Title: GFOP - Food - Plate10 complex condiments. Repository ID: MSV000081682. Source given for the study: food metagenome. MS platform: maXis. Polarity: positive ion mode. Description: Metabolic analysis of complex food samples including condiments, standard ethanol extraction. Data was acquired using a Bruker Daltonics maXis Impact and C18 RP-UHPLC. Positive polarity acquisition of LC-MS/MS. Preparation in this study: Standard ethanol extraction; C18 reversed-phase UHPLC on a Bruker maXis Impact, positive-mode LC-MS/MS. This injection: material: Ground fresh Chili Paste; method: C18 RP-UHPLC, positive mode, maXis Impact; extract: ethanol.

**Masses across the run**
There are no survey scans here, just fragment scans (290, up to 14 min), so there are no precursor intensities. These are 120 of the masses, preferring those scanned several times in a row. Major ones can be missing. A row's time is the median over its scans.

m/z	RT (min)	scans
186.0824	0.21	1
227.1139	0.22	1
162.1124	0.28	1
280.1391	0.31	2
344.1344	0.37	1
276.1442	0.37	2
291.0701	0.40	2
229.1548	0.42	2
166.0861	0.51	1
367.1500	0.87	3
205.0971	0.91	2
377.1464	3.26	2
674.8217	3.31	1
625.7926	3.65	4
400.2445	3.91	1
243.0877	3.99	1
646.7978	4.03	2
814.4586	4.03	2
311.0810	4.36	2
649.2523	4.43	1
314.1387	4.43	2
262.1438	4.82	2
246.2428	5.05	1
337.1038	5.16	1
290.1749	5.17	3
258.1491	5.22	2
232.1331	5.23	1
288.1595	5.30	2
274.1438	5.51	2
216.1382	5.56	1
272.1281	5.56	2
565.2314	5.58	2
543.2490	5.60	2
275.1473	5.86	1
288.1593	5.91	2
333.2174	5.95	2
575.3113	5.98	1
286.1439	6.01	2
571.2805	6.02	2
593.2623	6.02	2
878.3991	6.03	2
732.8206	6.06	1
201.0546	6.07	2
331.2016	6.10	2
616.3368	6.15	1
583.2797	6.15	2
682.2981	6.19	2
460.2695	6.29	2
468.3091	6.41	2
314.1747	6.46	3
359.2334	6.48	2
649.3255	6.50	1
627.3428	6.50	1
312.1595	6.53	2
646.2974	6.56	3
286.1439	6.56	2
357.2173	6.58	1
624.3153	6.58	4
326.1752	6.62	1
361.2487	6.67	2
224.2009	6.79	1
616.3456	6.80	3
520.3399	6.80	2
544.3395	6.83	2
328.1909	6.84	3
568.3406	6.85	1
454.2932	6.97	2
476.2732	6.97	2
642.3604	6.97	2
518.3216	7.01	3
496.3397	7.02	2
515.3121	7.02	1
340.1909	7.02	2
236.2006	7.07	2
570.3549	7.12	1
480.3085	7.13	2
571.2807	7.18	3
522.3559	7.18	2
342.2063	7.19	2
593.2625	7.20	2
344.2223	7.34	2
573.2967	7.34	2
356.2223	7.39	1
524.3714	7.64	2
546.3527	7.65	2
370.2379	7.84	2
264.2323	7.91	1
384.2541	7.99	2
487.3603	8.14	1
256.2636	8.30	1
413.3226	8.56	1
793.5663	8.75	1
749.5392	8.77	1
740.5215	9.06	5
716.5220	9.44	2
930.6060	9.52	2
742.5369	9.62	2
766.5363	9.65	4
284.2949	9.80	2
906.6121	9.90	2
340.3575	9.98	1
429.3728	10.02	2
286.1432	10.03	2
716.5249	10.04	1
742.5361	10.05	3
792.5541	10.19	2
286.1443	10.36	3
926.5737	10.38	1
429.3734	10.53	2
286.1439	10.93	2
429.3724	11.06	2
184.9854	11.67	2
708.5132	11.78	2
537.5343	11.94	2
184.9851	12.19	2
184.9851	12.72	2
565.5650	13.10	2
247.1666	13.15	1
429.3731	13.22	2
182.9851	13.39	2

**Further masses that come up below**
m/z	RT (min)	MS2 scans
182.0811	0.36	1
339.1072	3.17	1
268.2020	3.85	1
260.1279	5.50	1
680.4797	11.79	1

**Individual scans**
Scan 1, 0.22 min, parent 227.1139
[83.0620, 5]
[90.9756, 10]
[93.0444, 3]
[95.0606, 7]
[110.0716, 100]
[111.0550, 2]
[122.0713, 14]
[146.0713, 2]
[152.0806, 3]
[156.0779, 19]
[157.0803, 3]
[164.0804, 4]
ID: Level 2: Carnosine | C9H14N4O3 | [M+H]+ | NCCC(O)=NC(Cc1cnc[nH]1)C(=O)O. Class: Peptidomimetics.

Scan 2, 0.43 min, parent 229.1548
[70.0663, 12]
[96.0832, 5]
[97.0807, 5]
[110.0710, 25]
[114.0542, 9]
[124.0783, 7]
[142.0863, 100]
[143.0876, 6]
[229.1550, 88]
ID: [M]+ of C11H21N2O3, probably Tmap, CC(C(=O)N1CCCC1C(=O)[O-])[N+](C)(C)C. This scan alone may not settle the call. (p = 0.73).
Ranked candidates for C11H20N2O3 [M]+:
Tmap, CC(C(=O)N1CCCC1C(=O)[O-])[N+](C)(C)C 73%
other 27%

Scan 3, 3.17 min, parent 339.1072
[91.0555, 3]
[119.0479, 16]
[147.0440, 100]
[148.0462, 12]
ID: [M+H]+ of C16H18O8; best candidate, uncertain: O=C(C=Cc1ccc(O)cc1)OC1CC(O)(C(=O)O)CC(O)C1O. (p = 0.51).
Ranked candidates for C16H18O8 [M+H]+:
O=C(C=Cc1ccc(O)cc1)OC1CC(O)(C(=O)O)CC(O)C1O 51%
4-P-Coumaroylquinic acid, O=C(C=Cc1ccc(O)cc1)OC1C(O)CC(O)(C(=O)O)CC1O 12%
other 37%

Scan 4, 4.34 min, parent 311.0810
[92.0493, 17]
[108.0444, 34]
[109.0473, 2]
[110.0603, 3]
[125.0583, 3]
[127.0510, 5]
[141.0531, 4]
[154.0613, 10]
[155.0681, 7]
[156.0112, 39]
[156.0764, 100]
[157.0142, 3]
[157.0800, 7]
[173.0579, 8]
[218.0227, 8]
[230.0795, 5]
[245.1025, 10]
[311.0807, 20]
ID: Assigned ions: 156.0764 C6H10N3O2+, 156.0112 C6H6NO2S+. [M+H]+ of C12H14N4O4S, probably Sulfadimethoxine, COc1cc(NS(=O)(=O)c2ccc(N)cc2)nc(OC)n1. (p = 0.79). Likely class: Benzene and substituted derivatives.
Ranked candidates for C12H14N4O4S [M+H]+:
Sulfadimethoxine, COc1cc(NS(=O)(=O)c2ccc(N)cc2)nc(OC)n1 79%
sulphamoprine, COc1cc(OC)nc(NS(=O)(=O)c2ccc(N)cc2)n1 9%
Sulfadoxine, COc1ncnc(NS(=O)(=O)c2ccc(N)cc2)c1OC 5%
other 7%

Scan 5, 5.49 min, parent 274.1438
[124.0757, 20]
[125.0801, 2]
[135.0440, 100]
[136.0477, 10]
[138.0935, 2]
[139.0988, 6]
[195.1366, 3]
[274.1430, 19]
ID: [M+H]+ of C16H19NO3, probably Piperamide-C5:1, O=C(C=CCCc1ccc2c(c1)OCO2)N1CCCC1. (p = 0.71). Likely class: Benzodioxoles.
Ranked candidates for C16H19NO3 [M+H]+:
Piperamide-C5:1, O=C(C=CCCc1ccc2c(c1)OCO2)N1CCCC1 71%
other 29%

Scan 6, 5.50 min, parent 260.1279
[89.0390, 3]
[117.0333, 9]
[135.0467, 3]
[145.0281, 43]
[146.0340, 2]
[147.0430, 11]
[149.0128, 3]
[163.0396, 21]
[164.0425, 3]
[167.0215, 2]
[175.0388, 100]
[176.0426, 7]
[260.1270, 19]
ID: Fragment formulas: 175.0388 C10H7O3+, 163.0396 C9H7O3+, 147.0430 C9H7O2+, 145.0281 C9H5O2+. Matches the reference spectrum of Ilepcimide. Formula C15H17NO3, ion [M+H]+, structure O=C(C=Cc1ccc2c(c1)OCO2)N1CCCCC1. Class: Phenylpropanoids and polyketides > Cinnamic acids and derivatives.

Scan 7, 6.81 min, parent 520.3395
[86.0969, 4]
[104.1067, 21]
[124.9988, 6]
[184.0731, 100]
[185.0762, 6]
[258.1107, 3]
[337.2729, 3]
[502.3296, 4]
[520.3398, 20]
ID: Lipid: LPC 18:2 (C26H50NO7P, [M+H]+). Double-bond position and branching are not determined.

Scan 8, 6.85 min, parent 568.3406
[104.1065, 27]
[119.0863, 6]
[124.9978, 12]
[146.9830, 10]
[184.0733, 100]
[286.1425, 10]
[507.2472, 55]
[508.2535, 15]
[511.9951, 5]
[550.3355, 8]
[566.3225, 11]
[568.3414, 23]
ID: Likely the lipid LPC 22:6 (C30H50NO7P, [M+H]+). (p = 0.77)

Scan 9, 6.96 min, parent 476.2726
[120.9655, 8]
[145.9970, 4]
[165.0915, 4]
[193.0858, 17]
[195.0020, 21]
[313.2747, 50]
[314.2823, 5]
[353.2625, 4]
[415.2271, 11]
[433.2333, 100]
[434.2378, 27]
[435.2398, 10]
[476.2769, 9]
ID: Assigned ions: 433.2333 C19H39NaO7P+, 195.0020 C3H9NaO6P+. [M+Na]+ of C21H44NO7P. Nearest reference: LPE 16:0; the fit is partial. Compound class: lysophosphatidylethanolamine.

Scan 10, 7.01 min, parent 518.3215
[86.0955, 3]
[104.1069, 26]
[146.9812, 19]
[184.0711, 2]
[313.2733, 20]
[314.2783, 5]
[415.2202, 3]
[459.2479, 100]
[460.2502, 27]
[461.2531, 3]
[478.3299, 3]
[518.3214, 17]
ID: C24H50NO7P, [M+Na]+: LPC 16:0 or an isomer (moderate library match). (lysophosphatidylcholine)

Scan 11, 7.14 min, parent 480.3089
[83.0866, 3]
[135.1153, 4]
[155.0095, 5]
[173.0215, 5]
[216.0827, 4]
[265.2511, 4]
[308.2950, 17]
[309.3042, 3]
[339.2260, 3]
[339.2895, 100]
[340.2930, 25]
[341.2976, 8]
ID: Assigned ions: 339.2895 C21H39O3+, 308.2950 C20H38NO+, 155.0095 C3H8O5P+. LPE 18:1, C23H46NO7P, [M+H]+; lysophosphatidylethanolamine by its class-specific fragments.

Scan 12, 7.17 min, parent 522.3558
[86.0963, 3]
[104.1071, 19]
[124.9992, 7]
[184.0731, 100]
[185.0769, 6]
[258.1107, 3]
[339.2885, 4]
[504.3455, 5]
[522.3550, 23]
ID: Lipid: LPC 18:1 (C26H52NO7P, [M+H]+).

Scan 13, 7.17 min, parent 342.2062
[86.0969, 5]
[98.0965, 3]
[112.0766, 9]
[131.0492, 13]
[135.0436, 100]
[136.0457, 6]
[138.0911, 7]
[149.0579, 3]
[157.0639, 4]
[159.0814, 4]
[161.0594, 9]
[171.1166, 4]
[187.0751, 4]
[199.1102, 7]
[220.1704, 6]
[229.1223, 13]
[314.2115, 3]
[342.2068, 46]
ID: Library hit: Pipernonaline; C21H27NO3; [M+H]+; O=C(C=CCCCCC=Cc1ccc2c(c1)OCO2)N1CCCCC1. Stereochemistry is not determined. Compound class: Benzodioxoles.

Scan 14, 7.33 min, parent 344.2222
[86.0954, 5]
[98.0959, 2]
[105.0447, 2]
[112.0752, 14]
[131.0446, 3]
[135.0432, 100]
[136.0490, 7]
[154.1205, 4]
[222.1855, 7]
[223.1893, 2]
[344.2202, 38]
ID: [M+H]+ of Piperolein B (C21H29NO3); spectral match. c12ccc(C=CCCCCCCC(=O)N3CCCCC3)cc1OCO2 No standard was run, so an isomer is possible. Compound class: Organoheterocyclic compounds > Benzodioxoles.

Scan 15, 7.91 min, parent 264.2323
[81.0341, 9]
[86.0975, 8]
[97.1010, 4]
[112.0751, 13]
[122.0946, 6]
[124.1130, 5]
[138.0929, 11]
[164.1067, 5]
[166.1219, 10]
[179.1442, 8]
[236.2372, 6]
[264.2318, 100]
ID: Mass differences fit CO to 236.2372. A weak lead: FA 12:2 amide of piperidine, C17H29NO, [M+H]+. (p = 0.72)

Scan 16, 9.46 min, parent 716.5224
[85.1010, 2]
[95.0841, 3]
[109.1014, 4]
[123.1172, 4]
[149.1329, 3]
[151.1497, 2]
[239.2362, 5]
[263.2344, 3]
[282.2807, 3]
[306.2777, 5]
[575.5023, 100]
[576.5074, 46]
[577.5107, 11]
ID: [M+H]+ of PE 34:2, C39H74NO8P (rule-based lipid annotation).

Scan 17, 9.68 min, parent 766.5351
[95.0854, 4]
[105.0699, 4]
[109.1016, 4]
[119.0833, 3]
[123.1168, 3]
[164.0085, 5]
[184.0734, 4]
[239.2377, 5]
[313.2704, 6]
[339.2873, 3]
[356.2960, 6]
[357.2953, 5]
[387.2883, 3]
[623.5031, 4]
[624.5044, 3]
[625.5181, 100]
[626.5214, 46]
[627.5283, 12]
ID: phosphatidylethanolamine; PE 38:5; C43H76NO8P; [M+H]+.

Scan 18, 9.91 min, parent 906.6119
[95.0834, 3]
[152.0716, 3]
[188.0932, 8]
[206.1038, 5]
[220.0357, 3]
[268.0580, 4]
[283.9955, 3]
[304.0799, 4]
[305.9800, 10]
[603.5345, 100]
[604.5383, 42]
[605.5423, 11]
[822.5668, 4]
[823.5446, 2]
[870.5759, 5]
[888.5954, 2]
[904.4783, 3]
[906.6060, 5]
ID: [M+H]+ of C47H88NO13P; a weak lead is CCCCCC=CCC=CCCCCCCCC(=O)OC(COC(=O)CCCCCCCCCCCCCCCCC)COP(=O)(O)OCCNCC1(O)OCC(O)C(O)C1O or something close to it. (p = 0.52). Likely class: Glycerophospholipids.
Ranked candidates for C47H88NO13P [M+H]+:
CCCCCC=CCC=CCCCCCCCC(=O)OC(COC(=O)CCCCCCCCCCCCCCCCC)COP(=O)(O)OCCNCC1(O)OCC(O)C(O)C1O 29%
other 71%

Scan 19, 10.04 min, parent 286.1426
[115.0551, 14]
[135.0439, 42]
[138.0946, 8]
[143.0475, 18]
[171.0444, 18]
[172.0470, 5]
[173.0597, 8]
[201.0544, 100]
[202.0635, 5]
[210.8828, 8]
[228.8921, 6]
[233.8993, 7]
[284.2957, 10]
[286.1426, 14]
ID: The precursor loses C5H11N (piperidine) to 201.0544. [M+H]+ of Piperine (C17H19NO3); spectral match. c1(C=CC=CC(=O)N2CCCCC2)ccc2c(c1)OCO2. (Alkaloids and derivatives)

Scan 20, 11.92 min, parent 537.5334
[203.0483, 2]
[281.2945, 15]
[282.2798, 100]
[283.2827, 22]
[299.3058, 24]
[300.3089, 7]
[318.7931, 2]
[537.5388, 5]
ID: Assigned ions: 299.3058 C18H39N2O+, 282.2798 C18H36NO+, 281.2945 C18H37N2+. [M+H]+ of C34H68N2O2; a weak lead is N-[2-(hexadecanoylamino)ethyl]hexadecanamide, CCCCCCCCCCCCCCCC(=O)NCCNC(=O)CCCCCCCCCCCCCCC or something close to it. (p = 0.68) Likely class: Fatty Acyls.

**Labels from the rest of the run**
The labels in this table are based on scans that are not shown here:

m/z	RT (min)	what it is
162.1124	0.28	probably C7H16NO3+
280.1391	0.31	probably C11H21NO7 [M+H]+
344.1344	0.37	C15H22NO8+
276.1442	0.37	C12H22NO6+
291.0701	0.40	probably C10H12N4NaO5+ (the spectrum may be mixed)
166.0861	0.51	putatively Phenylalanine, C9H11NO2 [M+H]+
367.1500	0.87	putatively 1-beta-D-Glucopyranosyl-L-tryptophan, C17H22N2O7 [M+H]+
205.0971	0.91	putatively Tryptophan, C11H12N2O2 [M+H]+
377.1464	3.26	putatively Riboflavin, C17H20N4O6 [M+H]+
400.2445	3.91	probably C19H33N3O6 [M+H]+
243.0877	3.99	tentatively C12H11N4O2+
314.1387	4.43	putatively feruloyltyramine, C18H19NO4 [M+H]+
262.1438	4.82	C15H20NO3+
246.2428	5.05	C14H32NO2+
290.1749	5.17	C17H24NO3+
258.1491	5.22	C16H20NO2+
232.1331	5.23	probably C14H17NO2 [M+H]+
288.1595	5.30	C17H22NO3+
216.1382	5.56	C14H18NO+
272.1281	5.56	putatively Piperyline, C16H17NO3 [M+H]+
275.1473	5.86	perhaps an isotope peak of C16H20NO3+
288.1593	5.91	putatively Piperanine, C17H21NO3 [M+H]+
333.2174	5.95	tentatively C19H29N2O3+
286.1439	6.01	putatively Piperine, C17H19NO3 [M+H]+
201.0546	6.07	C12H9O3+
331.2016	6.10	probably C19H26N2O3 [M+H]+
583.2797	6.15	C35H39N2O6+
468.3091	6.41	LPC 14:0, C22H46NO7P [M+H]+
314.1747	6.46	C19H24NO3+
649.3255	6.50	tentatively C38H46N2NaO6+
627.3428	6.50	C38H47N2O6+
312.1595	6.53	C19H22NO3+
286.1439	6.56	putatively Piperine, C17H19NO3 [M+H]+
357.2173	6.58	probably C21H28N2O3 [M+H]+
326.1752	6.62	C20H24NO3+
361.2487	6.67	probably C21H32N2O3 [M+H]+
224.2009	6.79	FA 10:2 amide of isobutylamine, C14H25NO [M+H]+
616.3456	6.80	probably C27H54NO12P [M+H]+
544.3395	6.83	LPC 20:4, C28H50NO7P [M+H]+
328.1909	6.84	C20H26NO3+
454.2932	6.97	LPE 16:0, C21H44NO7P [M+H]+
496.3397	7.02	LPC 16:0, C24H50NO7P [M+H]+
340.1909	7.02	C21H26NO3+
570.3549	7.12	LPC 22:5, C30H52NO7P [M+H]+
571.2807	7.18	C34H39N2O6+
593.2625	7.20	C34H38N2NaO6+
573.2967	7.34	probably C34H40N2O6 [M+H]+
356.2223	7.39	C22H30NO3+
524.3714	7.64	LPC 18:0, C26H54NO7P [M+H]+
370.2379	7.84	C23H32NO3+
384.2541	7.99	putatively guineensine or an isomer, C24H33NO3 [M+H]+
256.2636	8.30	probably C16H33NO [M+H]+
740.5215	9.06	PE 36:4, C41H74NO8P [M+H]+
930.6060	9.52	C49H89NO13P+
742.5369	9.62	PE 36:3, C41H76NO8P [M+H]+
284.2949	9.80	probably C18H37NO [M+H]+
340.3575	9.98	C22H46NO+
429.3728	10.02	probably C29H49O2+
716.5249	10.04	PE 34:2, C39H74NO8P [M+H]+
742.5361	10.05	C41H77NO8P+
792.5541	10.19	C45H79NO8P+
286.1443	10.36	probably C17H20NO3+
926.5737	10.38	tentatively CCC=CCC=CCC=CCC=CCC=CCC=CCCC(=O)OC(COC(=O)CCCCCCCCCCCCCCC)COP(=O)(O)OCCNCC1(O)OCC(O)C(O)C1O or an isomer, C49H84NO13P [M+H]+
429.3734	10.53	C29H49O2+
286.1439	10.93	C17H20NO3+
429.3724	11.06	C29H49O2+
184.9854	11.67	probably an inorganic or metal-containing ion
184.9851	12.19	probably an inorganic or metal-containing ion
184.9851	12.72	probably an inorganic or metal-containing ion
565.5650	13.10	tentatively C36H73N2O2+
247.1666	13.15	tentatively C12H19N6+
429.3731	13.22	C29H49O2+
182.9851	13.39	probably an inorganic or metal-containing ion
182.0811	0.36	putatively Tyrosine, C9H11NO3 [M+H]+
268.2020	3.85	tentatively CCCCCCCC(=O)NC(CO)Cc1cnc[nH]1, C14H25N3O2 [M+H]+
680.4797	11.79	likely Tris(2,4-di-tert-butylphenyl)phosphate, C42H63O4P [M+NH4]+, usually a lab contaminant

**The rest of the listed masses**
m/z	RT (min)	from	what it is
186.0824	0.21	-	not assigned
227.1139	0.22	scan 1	putatively Carnosine, C9H14N4O3 [M+H]+
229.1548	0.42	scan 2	likely Tmap, C11H21N2O3 [M]+
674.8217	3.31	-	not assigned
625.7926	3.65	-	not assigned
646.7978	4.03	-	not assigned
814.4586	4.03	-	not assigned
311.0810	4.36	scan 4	likely Sulfadimethoxine, C12H14N4O4S [M+H]+, often an added standard
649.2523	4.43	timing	probably [2M+Na]+ of the molecule that gives 314.1387 (putatively feruloyltyramine)
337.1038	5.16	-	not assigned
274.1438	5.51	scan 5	likely Piperamide-C5:1, C16H19NO3 [M+H]+
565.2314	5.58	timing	probably [2M+Na]+ of the molecule that gives 272.1281 (putatively Piperyline)
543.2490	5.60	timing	probably [2M+H]+ of the molecule that gives 272.1281 (putatively Piperyline)
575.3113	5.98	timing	probably [2M+H]+ of the molecule that gives 288.1593 (putatively Piperanine)
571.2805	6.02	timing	probably [2M+H]+ of the molecule that gives 286.1439 (putatively Piperine)
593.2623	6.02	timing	probably [2M+Na]+ of the molecule that gives 286.1439 (putatively Piperine)
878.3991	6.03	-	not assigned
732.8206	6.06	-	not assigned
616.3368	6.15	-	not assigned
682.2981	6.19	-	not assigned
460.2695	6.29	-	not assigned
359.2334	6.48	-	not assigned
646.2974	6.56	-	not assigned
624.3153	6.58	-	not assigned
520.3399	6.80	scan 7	LPC 18:2, C26H50NO7P [M+H]+
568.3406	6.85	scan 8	likely LPC 22:6, C30H50NO7P [M+H]+
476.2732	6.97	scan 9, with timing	probably [M+Na]+ of the molecule that gives 454.2932 (LPE 16:0)
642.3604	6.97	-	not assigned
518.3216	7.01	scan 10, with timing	probably [M+Na]+ of the molecule that gives 496.3397 (LPC 16:0)
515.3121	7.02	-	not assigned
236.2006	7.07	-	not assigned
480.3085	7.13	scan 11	LPE 18:1, C23H46NO7P [M+H]+
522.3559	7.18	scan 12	LPC 18:1, C26H52NO7P [M+H]+
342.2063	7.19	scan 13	putatively Pipernonaline, C21H27NO3 [M+H]+
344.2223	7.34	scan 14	putatively Piperolein B, C21H29NO3 [M+H]+
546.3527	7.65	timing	probably [M+Na]+ of the molecule that gives 524.3714 (LPC 18:0)
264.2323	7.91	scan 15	tentatively FA 12:2 amide of piperidine, C17H29NO [M+H]+
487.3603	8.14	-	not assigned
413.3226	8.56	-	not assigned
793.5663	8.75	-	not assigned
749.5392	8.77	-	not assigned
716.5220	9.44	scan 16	PE 34:2, C39H74NO8P [M+H]+
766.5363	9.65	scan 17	PE 38:5, C43H76NO8P [M+H]+
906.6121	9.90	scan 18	tentatively CCCCCC=CCC=CCCCCCCCC(=O)OC(COC(=O)CCCCCCCCCCCCCCCCC)COP(=O)(O)OCCNCC1(O)OCC(O)C(O)C1O or an isomer, C47H88NO13P [M+H]+
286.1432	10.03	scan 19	putatively Piperine, C17H19NO3 [M+H]+
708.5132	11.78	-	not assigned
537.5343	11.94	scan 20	tentatively N-[2-(hexadecanoylamino)ethyl]hexadecanamide or an isomer, C34H68N2O2 [M+H]+, usually a lab contaminant
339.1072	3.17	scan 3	tentatively O=C(C=Cc1ccc(O)cc1)OC1CC(O)(C(=O)O)CC(O)C1O, C16H18O8 [M+H]+
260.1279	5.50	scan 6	putatively Ilepcimide, C15H17NO3 [M+H]+

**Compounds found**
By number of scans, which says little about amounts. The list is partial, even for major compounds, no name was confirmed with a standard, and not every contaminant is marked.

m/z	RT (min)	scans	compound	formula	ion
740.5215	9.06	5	PE 36:4	C41H74NO8P	[M+H]+
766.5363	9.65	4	PE 38:5	C43H76NO8P	[M+H]+
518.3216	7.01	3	LPC 16:0	C24H50NO7P	probably [M+Na]+
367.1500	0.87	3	putatively 1-beta-D-Glucopyranosyl-L-tryptophan	C17H22N2O7	[M+H]+
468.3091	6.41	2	LPC 14:0	C22H46NO7P	[M+H]+
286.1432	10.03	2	putatively Piperine	C17H19NO3	[M+H]+
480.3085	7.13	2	LPE 18:1	C23H46NO7P	[M+H]+
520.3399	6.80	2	LPC 18:2	C26H50NO7P	[M+H]+
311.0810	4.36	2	likely Sulfadimethoxine, often an added standard	C12H14N4O4S	[M+H]+
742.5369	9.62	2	PE 36:3	C41H76NO8P	[M+H]+
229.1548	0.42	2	likely Tmap	C11H21N2O3	[M]+
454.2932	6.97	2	LPE 16:0	C21H44NO7P	[M+H]+
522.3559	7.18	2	LPC 18:1	C26H52NO7P	[M+H]+
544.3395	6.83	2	LPC 20:4	C28H50NO7P	[M+H]+
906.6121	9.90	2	tentatively CCCCCC=CCC=CCCCCCCCC(=O)OC(COC(=O)CCCCCCCCCCCCCCCCC)COP(=O)(O)OCCNCC1(O)OCC(O)C(O)C1O or an isomer	C47H88NO13P	[M+H]+
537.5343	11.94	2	tentatively N-[2-(hexadecanoylamino)ethyl]hexadecanamide or an isomer, usually a lab contaminant	C34H68N2O2	[M+H]+
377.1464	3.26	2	putatively Riboflavin	C17H20N4O6	[M+H]+
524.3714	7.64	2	LPC 18:0	C26H54NO7P	[M+H]+
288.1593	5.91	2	putatively Piperanine	C17H21NO3	[M+H]+
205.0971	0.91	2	putatively Tryptophan	C11H12N2O2	[M+H]+
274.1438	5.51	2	likely Piperamide-C5:1	C16H19NO3	[M+H]+
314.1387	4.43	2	putatively feruloyltyramine	C18H19NO4	[M+H]+
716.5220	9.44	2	PE 34:2	C39H74NO8P	[M+H]+
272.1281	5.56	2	putatively Piperyline	C16H17NO3	[M+H]+
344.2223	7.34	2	putatively Piperolein B	C21H29NO3	[M+H]+
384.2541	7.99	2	putatively guineensine or an isomer	C24H33NO3	[M+H]+
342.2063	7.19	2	putatively Pipernonaline	C21H27NO3	[M+H]+
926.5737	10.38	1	tentatively CCC=CCC=CCC=CCC=CCC=CCC=CCCC(=O)OC(COC(=O)CCCCCCCCCCCCCCC)COP(=O)(O)OCCNCC1(O)OCC(O)C(O)C1O or an isomer	C49H84NO13P	[M+H]+
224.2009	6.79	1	FA 10:2 amide of isobutylamine	C14H25NO	[M+H]+
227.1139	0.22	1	putatively Carnosine	C9H14N4O3	[M+H]+
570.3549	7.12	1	LPC 22:5	C30H52NO7P	[M+H]+
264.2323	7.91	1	tentatively FA 12:2 amide of piperidine	C17H29NO	[M+H]+
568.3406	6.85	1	likely LPC 22:6	C30H50NO7P	[M+H]+
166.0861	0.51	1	putatively Phenylalanine	C9H11NO2	[M+H]+
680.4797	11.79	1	likely Tris(2,4-di-tert-butylphenyl)phosphate, usually a lab contaminant	C42H63O4P	[M+NH4]+
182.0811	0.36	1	putatively Tyrosine	C9H11NO3	[M+H]+
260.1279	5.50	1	putatively Ilepcimide	C15H17NO3	[M+H]+
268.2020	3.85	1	tentatively CCCCCCCC(=O)NC(CO)Cc1cnc[nH]1	C14H25N3O2	[M+H]+
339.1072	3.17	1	tentatively O=C(C=Cc1ccc(O)cc1)OC1CC(O)(C(=O)O)CC(O)C1O	C16H18O8	[M+H]+